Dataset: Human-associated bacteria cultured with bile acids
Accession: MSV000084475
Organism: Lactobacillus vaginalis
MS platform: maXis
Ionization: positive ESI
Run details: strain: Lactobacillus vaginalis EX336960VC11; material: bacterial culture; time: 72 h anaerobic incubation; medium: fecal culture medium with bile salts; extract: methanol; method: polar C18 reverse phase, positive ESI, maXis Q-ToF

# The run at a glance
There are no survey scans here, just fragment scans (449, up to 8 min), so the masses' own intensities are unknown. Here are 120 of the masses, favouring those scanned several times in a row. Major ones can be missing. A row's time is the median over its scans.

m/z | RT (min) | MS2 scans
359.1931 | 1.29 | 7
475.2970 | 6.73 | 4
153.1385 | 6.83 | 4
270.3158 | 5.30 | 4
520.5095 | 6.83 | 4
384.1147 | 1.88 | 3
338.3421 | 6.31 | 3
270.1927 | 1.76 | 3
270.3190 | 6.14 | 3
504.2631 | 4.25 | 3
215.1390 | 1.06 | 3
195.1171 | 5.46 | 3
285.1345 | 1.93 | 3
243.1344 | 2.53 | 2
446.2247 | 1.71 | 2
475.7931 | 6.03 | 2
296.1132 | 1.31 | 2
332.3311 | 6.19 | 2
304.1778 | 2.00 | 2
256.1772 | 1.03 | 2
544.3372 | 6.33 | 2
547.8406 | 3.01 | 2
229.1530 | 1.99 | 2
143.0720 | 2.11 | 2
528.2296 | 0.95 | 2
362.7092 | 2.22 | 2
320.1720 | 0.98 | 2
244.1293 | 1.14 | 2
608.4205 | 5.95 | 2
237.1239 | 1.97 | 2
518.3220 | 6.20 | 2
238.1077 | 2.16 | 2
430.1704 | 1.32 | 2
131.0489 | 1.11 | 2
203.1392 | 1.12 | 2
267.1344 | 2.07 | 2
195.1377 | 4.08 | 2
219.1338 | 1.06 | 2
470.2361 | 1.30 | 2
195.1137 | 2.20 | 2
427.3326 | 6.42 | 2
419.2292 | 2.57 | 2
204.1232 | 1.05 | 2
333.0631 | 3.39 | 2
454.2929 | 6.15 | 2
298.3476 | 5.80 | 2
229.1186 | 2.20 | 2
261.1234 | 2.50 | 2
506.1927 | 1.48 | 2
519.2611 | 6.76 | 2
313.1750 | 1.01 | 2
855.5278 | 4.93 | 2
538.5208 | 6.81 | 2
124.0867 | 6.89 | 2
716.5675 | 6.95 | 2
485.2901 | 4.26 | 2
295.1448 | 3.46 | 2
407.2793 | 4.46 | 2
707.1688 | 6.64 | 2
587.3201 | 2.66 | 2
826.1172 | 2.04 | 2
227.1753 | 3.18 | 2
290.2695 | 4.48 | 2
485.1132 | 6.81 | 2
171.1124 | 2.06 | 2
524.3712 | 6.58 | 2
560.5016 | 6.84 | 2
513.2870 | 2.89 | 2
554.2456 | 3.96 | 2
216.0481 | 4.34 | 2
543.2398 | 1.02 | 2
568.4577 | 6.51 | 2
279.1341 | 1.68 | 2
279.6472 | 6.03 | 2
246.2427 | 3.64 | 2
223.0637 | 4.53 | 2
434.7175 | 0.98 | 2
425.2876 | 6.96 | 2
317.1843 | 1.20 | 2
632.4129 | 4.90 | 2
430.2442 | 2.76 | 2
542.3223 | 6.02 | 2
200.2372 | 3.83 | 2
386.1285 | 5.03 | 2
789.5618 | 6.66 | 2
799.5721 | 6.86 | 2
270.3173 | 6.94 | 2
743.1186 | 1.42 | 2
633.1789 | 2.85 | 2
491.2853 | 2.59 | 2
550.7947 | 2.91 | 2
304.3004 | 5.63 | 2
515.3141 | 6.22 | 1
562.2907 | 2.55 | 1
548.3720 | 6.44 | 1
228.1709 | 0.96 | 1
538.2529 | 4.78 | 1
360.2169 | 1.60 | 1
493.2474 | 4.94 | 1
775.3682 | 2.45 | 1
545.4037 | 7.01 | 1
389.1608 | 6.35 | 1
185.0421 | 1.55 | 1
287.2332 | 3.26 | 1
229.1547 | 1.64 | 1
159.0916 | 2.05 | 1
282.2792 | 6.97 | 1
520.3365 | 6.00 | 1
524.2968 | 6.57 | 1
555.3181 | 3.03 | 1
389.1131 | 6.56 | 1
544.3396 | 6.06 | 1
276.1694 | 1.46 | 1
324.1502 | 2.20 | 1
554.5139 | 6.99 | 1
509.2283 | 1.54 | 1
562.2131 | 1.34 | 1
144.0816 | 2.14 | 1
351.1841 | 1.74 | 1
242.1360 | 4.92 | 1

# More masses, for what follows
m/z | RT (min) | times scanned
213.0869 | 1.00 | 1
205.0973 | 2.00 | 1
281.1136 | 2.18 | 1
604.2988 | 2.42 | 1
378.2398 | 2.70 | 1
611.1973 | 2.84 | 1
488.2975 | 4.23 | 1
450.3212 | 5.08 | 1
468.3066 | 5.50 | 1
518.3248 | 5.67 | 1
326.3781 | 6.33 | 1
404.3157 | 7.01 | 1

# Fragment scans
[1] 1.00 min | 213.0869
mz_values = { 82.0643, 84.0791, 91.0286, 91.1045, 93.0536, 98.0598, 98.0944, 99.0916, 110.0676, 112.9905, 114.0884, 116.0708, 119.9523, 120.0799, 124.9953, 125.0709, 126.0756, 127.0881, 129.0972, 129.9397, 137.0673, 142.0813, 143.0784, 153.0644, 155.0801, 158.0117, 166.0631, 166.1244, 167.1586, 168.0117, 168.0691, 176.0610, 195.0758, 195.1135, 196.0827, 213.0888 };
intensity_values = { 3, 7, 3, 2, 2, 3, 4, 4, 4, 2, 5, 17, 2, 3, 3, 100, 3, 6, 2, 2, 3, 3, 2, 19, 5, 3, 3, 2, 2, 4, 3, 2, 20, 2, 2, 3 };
Tentatively O=C(O)CC1NC(=O)C2CCCN2C1=O or a related isomer (C9H12N2O4, [M+H]+).
Assigned peaks:
116.0708 C5H10NO2+ (loss of C4H3NO2)
125.0709 C6H9N2O+ (loss of C3H4O3)
153.0644 C7H9N2O2+ (loss of C2H4O2)
155.0801 C7H11N2O2+ (loss of C2H2O2)
195.0758 C9H11N2O3+ (loss of H2O)

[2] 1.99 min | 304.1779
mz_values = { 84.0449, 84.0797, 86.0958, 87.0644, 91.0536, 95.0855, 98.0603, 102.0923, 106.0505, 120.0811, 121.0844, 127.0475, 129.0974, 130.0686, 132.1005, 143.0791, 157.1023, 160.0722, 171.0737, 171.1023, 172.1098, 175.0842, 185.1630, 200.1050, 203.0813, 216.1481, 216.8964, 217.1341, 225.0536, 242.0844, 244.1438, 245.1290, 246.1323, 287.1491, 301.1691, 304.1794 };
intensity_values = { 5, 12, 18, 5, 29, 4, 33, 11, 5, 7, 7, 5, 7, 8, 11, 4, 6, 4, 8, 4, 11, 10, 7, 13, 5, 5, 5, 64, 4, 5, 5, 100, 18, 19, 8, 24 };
Likely N=C(N)NCCCC1NC(=O)C(Cc2ccccc2)NC1=O or a close isomer (C15H21N5O2, [M+H]+).
Assigned peaks:
84.0449 C4H6NO+
84.0797 C5H10N+
86.0958 C5H12N+
91.0536 C7H7+
95.0855 C7H11+
98.0603 C5H8NO+
120.0811 C8H10N+ (loss of C7H12N4O2)
132.1005 C6H14NO2+ (loss of C9H8N4)
175.0842 C8H9N5+•
200.1050 C11H12N4+•
203.0813 C11H11N2O2+ (loss of C4H11N3)
216.1481 C13H18N3+ (loss of C2H4N2O2)
244.1438 C14H18N3O+ (loss of CH4N2O)
245.1290 C14H17N2O2+ (loss of CH5N3)
287.1491 C15H19N4O2+ (loss of NH3)

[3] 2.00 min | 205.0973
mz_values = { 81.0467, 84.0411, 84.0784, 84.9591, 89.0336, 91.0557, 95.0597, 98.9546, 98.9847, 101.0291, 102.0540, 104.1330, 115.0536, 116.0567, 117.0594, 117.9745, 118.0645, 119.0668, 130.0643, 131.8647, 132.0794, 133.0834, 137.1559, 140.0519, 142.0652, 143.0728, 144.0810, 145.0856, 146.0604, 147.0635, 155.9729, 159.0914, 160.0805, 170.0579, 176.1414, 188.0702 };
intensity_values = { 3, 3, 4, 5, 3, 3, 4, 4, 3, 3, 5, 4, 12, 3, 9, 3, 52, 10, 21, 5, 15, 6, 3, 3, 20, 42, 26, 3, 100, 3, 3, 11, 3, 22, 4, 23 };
Tentative: Tryptophan (C11H12N2O2, [M+H]+), NC(Cc1c[nH]c2ccccc12)C(=O)O, or a close isomer.
Assigned peaks:
115.0536 C9H7+ (loss of C2H6N2O2)
118.0645 C8H8N+ (loss of C3H5NO2)
130.0643 C9H8N+ (loss of C2H5NO2)
132.0794 C9H10N+ (loss of C2H3NO2)
142.0652 C10H8N+ (loss of CH5NO2)
143.0728 C10H9N+•
144.0810 C10H10N+ (loss of CH3NO2)
146.0604 C9H8NO+ (loss of C2H5NO)
159.0914 C10H11N2+ (loss of CH2O2)
188.0702 C11H10NO2+ (loss of NH3)

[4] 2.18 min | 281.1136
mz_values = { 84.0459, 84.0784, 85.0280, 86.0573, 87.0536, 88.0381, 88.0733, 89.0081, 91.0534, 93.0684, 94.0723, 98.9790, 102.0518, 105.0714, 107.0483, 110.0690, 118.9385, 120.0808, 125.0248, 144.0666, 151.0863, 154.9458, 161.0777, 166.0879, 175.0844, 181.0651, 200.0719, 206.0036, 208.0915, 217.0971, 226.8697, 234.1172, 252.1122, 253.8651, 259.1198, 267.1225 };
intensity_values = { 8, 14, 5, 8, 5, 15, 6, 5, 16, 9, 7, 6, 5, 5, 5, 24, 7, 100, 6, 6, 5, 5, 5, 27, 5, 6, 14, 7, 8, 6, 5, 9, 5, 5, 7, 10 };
Tentatively Asp-Phe, NC(CC(=O)O)C(=O)NC(Cc1ccccc1)C(=O)O or a related isomer (C13H16N2O5, [M+H]+). Class: Carboxylic acids and derivatives.
Assigned peaks:
85.0280 C4H5O2+ (loss of C9H12N2O3)
88.0381 C3H6NO2+ (loss of C10H11NO3)
91.0534 C7H7+ (loss of C6H10N2O5)
107.0483 C7H7O+ (loss of C6H10N2O4)
120.0808 C8H10N+ (loss of C5H7NO5)
151.0863 C8H11N2O+ (loss of C5H6O4)
217.0971 C12H13N2O2+ (loss of CH2O2 + H2O)

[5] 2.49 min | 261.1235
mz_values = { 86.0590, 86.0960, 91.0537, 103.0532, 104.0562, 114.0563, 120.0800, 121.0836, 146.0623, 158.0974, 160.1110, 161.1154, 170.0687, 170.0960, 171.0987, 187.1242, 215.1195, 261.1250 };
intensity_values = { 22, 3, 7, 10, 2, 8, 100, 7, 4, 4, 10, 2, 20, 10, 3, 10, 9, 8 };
Tentative: cyclo(-L-Phe-D-6-Hyp) (C14H16N2O3, [M+H]+), O=C1C(Cc2ccccc2)NC(=O)C2(O)CCCN12, or a close isomer.
Assigned peaks:
86.0590 C4H8NO+ (loss of C10H9NO2)
91.0537 C7H7+ (loss of C7H10N2O3)
103.0532 C8H7+ (loss of C6H10N2O3)
120.0800 C8H10N+ (loss of C6H7NO3)
160.1110 C11H14N+ (loss of C3H3NO3)
170.0960 C12H12N+ (loss of C2H5NO3)
261.1250 precursor

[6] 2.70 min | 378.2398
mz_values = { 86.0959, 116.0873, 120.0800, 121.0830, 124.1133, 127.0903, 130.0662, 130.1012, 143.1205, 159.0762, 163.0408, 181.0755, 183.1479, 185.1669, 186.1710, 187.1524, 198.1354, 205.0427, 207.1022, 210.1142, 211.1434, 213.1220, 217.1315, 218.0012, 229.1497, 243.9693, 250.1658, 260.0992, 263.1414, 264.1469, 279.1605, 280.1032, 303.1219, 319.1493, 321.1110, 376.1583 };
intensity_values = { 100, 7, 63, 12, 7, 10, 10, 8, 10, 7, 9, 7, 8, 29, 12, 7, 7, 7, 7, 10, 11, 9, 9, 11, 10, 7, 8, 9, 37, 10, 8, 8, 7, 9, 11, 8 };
Tentatively Leu-Val-Phe, CC(C)CC(N)C(=O)NC(C(=O)NC(Cc1ccccc1)C(=O)O)C(C)C or a related isomer (C20H31N3O4, [M+H]+).
Structure candidates for C20H31N3O4 [M+H]+, most likely first:
Leu-Val-Phe, CC(C)CC(N)C(=O)NC(C(=O)NC(Cc1ccccc1)C(=O)O)C(C)C 34%
Ile-Val-Phe, CCC(C)C(N)C(=O)NC(C(=O)NC(Cc1ccccc1)C(=O)O)C(C)C 8%
Val-Ile-Phe, CCC(C)C(NC(=O)C(N)C(C)C)C(=O)NC(Cc1ccccc1)C(=O)O 5%
Leu-Phe-Val, CC(C)CC(N)C(=O)NC(Cc1ccccc1)C(=O)NC(C(=O)O)C(C)C 4%
other 49%
Assigned peaks:
86.0959 C5H12N+
120.0800 C8H10N+
159.0762 C6H11N2O3+
181.0755 C12H9N2+
183.1479 C10H19N2O+ (loss of C10H13NO3)
211.1434 C11H19N2O2+ (loss of C9H13NO2)
213.1220 C10H17N2O3+ (loss of C10H15NO)
217.1315 C13H17N2O+ (loss of C7H15NO3)
263.1414 C19H19O+

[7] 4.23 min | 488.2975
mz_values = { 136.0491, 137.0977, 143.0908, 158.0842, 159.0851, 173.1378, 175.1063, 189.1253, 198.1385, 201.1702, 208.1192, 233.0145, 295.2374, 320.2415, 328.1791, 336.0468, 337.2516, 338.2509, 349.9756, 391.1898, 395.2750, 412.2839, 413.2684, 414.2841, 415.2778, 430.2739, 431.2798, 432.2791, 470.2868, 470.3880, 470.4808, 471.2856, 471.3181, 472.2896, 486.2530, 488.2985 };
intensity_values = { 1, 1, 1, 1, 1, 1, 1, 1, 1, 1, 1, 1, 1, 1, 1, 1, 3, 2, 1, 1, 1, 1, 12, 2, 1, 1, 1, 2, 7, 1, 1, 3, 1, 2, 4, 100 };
Tentatively glycocholic acid, CC(CCC(=O)NCC(=O)O)C1CCC2C3C(O)CC4CC(O)CCC4(C)C3CC(O)C12C or a related isomer (C26H43NO6, [M+Na]+). Class: Steroids and steroid derivatives.
Assigned peaks:
189.1253 C11H18NaO+
320.2415 C16H34NO5+ (loss of C10H9NaO)
337.2516 C24H33O+
338.2509 C16H36NO6+ (loss of C10H7Na)
395.2750 C21H40NaO5+ (loss of C5H3NO)
412.2839 C26H38NO3+
413.2684 C26H37O4+
414.2841 C22H40NO6+ (loss of C4H3Na)
415.2778 C24H40NaO4+ (loss of C2H3NO2)
431.2798 C26H39O5+
470.2868 C26H41NNaO5+ (loss of H2O)
488.2985 precursor

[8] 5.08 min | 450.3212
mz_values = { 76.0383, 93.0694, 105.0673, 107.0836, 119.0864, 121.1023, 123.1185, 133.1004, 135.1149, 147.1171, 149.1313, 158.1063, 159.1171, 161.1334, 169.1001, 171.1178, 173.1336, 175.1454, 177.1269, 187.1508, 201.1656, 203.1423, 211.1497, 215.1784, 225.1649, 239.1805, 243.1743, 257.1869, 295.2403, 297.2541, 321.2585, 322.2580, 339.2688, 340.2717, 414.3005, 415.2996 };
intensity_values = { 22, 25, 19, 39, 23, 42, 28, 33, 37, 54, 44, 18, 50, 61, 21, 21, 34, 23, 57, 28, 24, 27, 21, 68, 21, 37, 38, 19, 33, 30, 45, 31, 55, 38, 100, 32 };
Likely Glycohyodeoxycholic acid, CC(CCC(=O)NCC(=O)O)C1CCC2C3CC(O)C4CC(O)CCC4(C)C3CCC12C or a close isomer (C26H43NO5, [M+H]+).

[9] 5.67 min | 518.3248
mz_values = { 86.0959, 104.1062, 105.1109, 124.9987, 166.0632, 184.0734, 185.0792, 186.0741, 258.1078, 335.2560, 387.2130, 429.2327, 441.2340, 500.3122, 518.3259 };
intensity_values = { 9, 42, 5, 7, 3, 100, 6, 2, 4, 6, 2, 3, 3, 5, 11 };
[M+H]+ of LPC 18:3, C26H48NO7P (rule-based lipid annotation).
Assigned peaks:
86.0959 C5H12N+
104.1062 C5H14NO+
124.9987 C2H6O4P+
184.0734 C5H15NO4P+
258.1078 C8H21NO6P+
335.2560 C21H35O3+ (loss of C5H14NO4P)
500.3122 C26H47NO6P+ (loss of H2O)
518.3259 precursor

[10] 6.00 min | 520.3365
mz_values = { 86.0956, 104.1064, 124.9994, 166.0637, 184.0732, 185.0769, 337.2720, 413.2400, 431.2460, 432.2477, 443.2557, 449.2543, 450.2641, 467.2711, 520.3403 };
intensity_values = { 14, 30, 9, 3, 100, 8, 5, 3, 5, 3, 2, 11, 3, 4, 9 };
C26H50NO7P, [M+H]+: LPC 18:2 or an isomer (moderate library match).
Assigned peaks:
86.0956 C5H12N+
104.1064 C5H14NO+
124.9994 C2H6O4P+
166.0637 C12H8N+
184.0732 C5H15NO4P+
443.2557 C23H40O6P+
520.3403 precursor

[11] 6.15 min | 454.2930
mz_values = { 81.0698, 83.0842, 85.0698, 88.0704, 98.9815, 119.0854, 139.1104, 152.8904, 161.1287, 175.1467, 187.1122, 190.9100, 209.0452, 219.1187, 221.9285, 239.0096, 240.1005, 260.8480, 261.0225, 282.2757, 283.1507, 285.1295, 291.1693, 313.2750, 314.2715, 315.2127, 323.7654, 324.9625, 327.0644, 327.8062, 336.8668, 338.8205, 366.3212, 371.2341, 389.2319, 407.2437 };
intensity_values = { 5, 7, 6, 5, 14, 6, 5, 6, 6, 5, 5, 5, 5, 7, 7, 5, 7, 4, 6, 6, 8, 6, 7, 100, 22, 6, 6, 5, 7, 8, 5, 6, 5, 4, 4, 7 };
Fragments are those of a lysophosphatidylethanolamine. Mass fits LPE 16:0, C21H44NO7P, as [M+H]+.
Assigned peaks:
81.0698 C6H9+
119.0854 C9H11+
139.1104 C9H15O+
175.1467 C13H19+
291.1693 C14H28O4P+ (loss of C7H17NO3)

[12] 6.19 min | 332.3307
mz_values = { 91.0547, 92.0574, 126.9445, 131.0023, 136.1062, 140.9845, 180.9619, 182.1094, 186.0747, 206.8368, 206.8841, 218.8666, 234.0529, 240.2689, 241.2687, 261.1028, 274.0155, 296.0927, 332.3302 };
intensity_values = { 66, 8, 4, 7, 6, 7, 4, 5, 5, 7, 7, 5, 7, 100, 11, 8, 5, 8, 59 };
Likely Benzyl-dimethyl-tetradecylammonium, CCCCCCCCCCCCCC[N+](C)(C)Cc1ccccc1 or a close isomer (C23H42N, [M]+). Class: Benzene and substituted derivatives. A better scan would help confirm this.
Structure candidates for C23H42N [M]+, most likely first:
Benzyl-dimethyl-tetradecylammonium, CCCCCCCCCCCCCC[N+](C)(C)Cc1ccccc1 35%
benzyl-dodecyl-methyl-propylazanium, CCCCCCCCCCCC[N+](C)(CCC)Cc1ccccc1 3%
other 62%
Assigned peaks:
91.0547 C7H7+
240.2689 C16H34N+ (loss of C7H8)
332.3302 precursor

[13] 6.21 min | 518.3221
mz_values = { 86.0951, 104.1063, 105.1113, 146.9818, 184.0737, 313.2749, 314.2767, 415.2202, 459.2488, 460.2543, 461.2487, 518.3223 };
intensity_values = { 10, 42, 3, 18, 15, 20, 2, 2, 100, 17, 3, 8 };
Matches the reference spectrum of LPC 16:0: C24H50NO7P, ion [M+Na]+.
Assigned peaks:
104.1063 C5H14NO+
146.9818 C2H5NaO4P+
313.2749 C22H35N+•
415.2202 C19H37NaO6P+ (loss of C5H13NO)
459.2488 C21H41NaO7P+ (loss of C3H9N)
518.3223 precursor

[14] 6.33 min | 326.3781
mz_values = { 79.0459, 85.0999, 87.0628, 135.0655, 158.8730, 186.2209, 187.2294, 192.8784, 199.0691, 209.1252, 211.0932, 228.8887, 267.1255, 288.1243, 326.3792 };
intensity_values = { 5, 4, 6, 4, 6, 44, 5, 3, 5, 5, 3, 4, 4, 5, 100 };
Tentatively Didecyl-dimethylammonium, CCCCCCCCCC[N+](C)(C)CCCCCCCCCC or a related isomer (C22H48N, [M]+).
Structure candidates for C22H48N [M]+, most likely first:
Didecyl-dimethylammonium, CCCCCCCCCC[N+](C)(C)CCCCCCCCCC 34%
other 66%
Assigned peaks:
85.0999 C6H13+
186.2209 C12H28N+ (loss of C10H20)
326.3792 precursor

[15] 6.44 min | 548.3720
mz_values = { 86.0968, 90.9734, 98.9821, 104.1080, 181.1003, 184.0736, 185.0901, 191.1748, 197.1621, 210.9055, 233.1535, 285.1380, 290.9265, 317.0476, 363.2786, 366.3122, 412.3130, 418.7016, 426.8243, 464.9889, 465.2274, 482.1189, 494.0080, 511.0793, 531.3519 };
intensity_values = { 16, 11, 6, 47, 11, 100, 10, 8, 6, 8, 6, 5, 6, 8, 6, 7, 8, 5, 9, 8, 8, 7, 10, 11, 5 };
Fragments are those of a lysophosphatidylcholine. Mass fits LPC 20:2, C28H54NO7P, as [M+H]+.
Assigned peaks:
86.0968 C5H12N+
181.1003 C14H13+
184.0736 C5H15NO4P+
233.1535 C15H21O2+

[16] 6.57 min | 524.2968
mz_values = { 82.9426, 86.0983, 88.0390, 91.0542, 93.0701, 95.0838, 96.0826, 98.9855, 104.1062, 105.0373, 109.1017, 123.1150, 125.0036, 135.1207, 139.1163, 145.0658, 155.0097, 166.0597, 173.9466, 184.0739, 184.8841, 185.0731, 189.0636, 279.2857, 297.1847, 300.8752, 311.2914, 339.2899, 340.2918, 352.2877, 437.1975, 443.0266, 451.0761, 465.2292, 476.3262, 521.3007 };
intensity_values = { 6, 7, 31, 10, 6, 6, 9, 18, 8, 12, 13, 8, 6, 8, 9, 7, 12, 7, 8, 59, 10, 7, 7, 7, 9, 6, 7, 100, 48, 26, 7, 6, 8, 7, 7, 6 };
Probably LPS 18:1, C24H46NO9P, as [M+H]+.
Assigned peaks:
88.0390 C3H6NO2+
91.0542 C7H7+
93.0701 C7H9+
104.1062 C5H14NO+
109.1017 C8H13+
155.0097 C3H8O5P+
311.2914 C20H39O2+
339.2899 C21H39O3+ (loss of C3H8NO6P)

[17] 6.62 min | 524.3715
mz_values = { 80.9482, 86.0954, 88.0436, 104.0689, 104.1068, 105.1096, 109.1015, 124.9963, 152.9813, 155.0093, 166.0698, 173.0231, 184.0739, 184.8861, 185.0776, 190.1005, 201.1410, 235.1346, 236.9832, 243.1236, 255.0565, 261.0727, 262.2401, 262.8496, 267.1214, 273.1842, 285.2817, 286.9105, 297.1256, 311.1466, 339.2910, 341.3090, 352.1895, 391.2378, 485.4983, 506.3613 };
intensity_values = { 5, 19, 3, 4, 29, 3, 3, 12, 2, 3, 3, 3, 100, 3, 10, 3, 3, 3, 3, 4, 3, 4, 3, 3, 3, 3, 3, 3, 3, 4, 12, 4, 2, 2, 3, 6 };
Lipid: LPC 18:0 (C26H54NO7P, [M+H]+). Branching and the place of the chain on the backbone are not determined.
Assigned peaks:
86.0954 C5H12N+
104.1068 C5H14NO+
339.2910 C24H37N+•
506.3613 C26H53NO6P+ (loss of H2O)

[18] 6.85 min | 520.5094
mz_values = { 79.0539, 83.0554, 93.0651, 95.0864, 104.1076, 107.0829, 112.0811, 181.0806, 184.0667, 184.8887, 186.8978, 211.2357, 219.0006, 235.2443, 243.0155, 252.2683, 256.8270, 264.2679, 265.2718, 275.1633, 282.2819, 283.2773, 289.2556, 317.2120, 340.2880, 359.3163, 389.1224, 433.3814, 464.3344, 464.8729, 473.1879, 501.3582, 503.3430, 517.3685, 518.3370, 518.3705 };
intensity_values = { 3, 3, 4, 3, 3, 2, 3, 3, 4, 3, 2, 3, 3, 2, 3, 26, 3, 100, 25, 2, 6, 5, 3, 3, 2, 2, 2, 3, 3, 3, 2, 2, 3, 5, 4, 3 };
Level 3: Cer 18:1;O2/16:0 | C34H67NO3 | [M+H-H2O]+.
Assigned peaks:
252.2683 C17H34N+
264.2679 C18H34N+

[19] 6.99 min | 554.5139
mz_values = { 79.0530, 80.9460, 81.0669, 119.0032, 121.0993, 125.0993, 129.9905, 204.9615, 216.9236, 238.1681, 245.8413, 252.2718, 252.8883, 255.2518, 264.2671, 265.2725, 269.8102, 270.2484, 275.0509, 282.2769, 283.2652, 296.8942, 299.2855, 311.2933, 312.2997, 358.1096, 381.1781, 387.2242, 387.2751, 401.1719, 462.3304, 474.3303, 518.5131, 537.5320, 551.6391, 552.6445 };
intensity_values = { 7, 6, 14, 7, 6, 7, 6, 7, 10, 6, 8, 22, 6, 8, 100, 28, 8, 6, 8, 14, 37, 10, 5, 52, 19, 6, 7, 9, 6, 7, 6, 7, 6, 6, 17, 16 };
Probably Cer 34:1;O3, C34H67NO4, as [M+H]+.
Assigned peaks:
79.0530 C6H7+
264.2671 C18H34N+
282.2769 C18H36NO+
311.2933 C20H39O2+

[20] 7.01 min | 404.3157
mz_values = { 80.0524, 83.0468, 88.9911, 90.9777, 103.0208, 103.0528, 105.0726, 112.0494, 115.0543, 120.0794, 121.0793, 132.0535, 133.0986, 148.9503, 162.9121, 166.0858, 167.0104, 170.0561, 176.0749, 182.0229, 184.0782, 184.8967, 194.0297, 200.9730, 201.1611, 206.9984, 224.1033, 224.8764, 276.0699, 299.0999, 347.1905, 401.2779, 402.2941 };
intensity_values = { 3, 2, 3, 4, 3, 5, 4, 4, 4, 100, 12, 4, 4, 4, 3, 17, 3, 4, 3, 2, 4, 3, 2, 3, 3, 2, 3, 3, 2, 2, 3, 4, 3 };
Likely Phe-C16:0, CCCCCCCCCCCCCCCC(=O)NC(Cc1ccccc1)C(=O)O or a close isomer (C25H41NO3, [M+H]+).
Structure candidates for C25H41NO3 [M+H]+, most likely first:
Phe-C16:0, CCCCCCCCCCCCCCCC(=O)NC(Cc1ccccc1)C(=O)O 47%
other 53%
Assigned peaks:
120.0794 C8H10N+
166.0858 C9H12NO2+

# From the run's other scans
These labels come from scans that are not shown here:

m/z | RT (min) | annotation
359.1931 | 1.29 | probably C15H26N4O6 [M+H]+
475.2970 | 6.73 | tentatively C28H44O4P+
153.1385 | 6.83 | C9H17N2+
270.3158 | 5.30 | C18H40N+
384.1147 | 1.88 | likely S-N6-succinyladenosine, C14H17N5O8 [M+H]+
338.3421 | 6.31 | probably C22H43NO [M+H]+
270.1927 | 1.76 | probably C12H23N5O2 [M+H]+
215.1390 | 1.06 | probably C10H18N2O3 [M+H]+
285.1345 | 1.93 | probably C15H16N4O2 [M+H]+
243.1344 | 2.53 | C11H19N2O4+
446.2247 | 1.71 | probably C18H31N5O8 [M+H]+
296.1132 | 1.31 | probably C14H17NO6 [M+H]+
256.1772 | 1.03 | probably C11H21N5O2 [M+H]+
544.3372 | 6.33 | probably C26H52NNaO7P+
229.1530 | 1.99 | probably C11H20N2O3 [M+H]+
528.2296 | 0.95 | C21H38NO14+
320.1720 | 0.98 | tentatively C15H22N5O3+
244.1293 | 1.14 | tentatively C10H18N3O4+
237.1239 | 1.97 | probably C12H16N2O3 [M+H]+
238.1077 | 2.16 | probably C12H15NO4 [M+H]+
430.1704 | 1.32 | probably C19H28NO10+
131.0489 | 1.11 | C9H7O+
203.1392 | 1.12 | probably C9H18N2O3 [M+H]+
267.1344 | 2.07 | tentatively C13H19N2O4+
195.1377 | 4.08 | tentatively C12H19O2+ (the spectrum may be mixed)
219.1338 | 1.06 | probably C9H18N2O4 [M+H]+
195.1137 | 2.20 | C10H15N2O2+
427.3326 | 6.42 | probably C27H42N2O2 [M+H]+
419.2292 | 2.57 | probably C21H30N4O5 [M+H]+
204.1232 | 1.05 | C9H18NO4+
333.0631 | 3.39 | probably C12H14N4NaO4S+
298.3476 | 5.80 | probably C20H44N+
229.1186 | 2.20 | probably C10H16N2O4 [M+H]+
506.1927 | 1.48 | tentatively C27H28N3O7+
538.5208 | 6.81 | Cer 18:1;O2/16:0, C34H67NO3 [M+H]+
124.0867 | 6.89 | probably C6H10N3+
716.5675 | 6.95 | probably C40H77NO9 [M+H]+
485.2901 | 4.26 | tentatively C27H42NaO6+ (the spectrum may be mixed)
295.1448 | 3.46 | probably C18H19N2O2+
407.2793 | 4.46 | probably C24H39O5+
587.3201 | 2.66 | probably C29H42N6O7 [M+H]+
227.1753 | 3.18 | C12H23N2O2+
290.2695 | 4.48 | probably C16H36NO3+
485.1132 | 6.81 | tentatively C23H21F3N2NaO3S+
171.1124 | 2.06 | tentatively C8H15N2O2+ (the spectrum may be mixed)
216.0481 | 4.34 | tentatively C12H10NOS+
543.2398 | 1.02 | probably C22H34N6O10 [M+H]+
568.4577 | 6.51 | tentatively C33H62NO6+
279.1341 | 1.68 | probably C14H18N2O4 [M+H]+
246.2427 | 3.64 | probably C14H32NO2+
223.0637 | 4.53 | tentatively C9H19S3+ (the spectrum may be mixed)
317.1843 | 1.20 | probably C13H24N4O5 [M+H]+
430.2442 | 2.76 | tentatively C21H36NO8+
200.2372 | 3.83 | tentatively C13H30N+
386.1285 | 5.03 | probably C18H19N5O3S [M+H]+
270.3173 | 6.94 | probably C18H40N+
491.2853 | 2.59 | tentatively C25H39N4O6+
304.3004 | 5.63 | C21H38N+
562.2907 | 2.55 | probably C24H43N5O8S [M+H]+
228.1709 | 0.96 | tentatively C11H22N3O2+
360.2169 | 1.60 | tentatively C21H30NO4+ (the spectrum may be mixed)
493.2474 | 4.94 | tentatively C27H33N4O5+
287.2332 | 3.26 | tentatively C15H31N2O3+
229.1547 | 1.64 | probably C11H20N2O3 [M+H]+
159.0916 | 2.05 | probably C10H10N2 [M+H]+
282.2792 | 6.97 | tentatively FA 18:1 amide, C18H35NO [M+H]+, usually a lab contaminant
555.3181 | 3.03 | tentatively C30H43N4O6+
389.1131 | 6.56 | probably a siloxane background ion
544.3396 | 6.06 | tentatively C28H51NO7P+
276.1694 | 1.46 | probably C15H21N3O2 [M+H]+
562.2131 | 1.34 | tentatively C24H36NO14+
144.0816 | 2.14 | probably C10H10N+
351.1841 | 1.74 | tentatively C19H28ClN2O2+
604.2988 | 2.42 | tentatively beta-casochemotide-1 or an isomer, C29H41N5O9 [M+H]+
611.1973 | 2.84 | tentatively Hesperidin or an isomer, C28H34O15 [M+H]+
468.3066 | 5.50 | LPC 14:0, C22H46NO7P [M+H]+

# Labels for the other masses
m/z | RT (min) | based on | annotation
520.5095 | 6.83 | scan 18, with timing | probably [M+H-H2O]+ of the molecule that gives 538.5208 (Cer 18:1;O2/16:0)
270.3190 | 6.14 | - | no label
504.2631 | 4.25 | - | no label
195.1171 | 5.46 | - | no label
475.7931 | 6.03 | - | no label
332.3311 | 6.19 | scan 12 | likely Benzyl-dimethyl-tetradecylammonium or an isomer, C23H42N [M]+, usually a lab contaminant
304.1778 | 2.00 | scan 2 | likely N=C(N)NCCCC1NC(=O)C(Cc2ccccc2)NC1=O or an isomer, C15H21N5O2 [M+H]+
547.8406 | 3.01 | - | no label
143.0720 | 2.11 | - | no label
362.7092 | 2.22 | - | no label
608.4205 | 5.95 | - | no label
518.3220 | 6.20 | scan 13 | putatively LPC 16:0, C24H50NO7P [M+Na]+
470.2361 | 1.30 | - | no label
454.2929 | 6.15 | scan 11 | LPE 16:0, C21H44NO7P [M+H]+
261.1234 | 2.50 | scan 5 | tentatively cyclo(-L-Phe-D-6-Hyp) or an isomer, C14H16N2O3 [M+H]+
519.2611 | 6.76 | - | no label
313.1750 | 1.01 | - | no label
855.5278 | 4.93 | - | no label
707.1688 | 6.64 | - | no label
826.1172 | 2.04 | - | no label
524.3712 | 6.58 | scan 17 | LPC 18:0, C26H54NO7P [M+H]+
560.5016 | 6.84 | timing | probably [M+Na]+ of the molecule that gives 538.5208 (Cer 18:1;O2/16:0)
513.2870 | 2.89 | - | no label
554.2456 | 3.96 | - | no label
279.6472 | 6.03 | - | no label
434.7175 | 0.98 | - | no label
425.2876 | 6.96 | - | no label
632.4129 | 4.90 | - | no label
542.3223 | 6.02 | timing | probably [M+Na]+ of the molecule that gives 520.3365 (tentatively LPC 18:2 or an isomer)
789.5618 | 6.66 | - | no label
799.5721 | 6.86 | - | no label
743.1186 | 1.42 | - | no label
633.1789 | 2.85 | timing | probably [M+Na]+ of the molecule that gives 611.1973 (tentatively Hesperidin or an isomer)
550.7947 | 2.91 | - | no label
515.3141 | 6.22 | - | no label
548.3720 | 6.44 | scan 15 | LPC 20:2, C28H54NO7P [M+H]+
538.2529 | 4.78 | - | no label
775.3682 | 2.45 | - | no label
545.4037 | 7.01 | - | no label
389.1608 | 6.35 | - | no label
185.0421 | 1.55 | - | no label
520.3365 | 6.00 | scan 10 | tentatively LPC 18:2 or an isomer, C26H50NO7P [M+H]+
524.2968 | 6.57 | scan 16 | likely LPS 18:1, C24H46NO9P [M+H]+
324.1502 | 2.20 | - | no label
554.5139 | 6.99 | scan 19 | likely Cer 34:1;O3, C34H67NO4 [M+H]+
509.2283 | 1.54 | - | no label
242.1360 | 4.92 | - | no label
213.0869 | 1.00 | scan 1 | tentatively O=C(O)CC1NC(=O)C2CCCN2C1=O or an isomer, C9H12N2O4 [M+H]+
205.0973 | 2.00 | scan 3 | tentatively Tryptophan or an isomer, C11H12N2O2 [M+H]+
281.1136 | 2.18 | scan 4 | tentatively Asp-Phe or an isomer, C13H16N2O5 [M+H]+
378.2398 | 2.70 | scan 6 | tentatively Leu-Val-Phe or an isomer, C20H31N3O4 [M+H]+
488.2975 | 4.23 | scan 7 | tentatively glycocholic acid or an isomer, C26H43NO6 [M+Na]+
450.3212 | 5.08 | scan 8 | likely Glycohyodeoxycholic acid or an isomer, C26H43NO5 [M+H]+
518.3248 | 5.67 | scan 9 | LPC 18:3, C26H48NO7P [M+H]+
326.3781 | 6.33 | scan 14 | tentatively Didecyl-dimethylammonium or an isomer, C22H48N [M]+, usually a lab contaminant
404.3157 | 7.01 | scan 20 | likely Phe-C16:0 or an isomer, C25H41NO3 [M+H]+

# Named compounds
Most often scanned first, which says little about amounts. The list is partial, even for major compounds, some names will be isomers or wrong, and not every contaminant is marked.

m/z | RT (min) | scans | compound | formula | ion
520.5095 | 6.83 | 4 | Cer 18:1;O2/16:0 | C34H67NO3 | probably [M+H-H2O]+
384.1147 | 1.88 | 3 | likely S-N6-succinyladenosine | C14H17N5O8 | [M+H]+
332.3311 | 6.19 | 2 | likely Benzyl-dimethyl-tetradecylammonium or an isomer, usually a lab contaminant | C23H42N | [M]+
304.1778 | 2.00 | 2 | likely N=C(N)NCCCC1NC(=O)C(Cc2ccccc2)NC1=O or an isomer | C15H21N5O2 | [M+H]+
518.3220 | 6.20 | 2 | putatively LPC 16:0 | C24H50NO7P | [M+Na]+
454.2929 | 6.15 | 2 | LPE 16:0 | C21H44NO7P | [M+H]+
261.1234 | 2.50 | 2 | tentatively cyclo(-L-Phe-D-6-Hyp) or an isomer | C14H16N2O3 | [M+H]+
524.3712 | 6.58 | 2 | LPC 18:0 | C26H54NO7P | [M+H]+
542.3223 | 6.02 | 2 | tentatively LPC 18:2 or an isomer | C26H50NO7P | probably [M+Na]+
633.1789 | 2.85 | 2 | tentatively Hesperidin or an isomer | C28H34O15 | probably [M+Na]+
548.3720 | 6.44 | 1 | LPC 20:2 | C28H54NO7P | [M+H]+
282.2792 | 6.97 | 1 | tentatively FA 18:1 amide, usually a lab contaminant | C18H35NO | [M+H]+
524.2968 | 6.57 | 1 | likely LPS 18:1 | C24H46NO9P | [M+H]+
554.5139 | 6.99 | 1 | likely Cer 34:1;O3 | C34H67NO4 | [M+H]+
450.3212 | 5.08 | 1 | likely Glycohyodeoxycholic acid or an isomer | C26H43NO5 | [M+H]+
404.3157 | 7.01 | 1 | likely Phe-C16:0 or an isomer | C25H41NO3 | [M+H]+
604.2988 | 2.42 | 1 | tentatively beta-casochemotide-1 or an isomer | C29H41N5O9 | [M+H]+
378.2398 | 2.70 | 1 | tentatively Leu-Val-Phe or an isomer | C20H31N3O4 | [M+H]+
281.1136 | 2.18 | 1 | tentatively Asp-Phe or an isomer | C13H16N2O5 | [M+H]+
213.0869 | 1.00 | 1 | tentatively O=C(O)CC1NC(=O)C2CCCN2C1=O or an isomer | C9H12N2O4 | [M+H]+
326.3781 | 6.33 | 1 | tentatively Didecyl-dimethylammonium or an isomer, usually a lab contaminant | C22H48N | [M]+
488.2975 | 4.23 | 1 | tentatively glycocholic acid or an isomer | C26H43NO6 | [M+Na]+
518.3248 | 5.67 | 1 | LPC 18:3 | C26H48NO7P | [M+H]+
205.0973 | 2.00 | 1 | tentatively Tryptophan or an isomer | C11H12N2O2 | [M+H]+
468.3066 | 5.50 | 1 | LPC 14:0 | C22H46NO7P | [M+H]+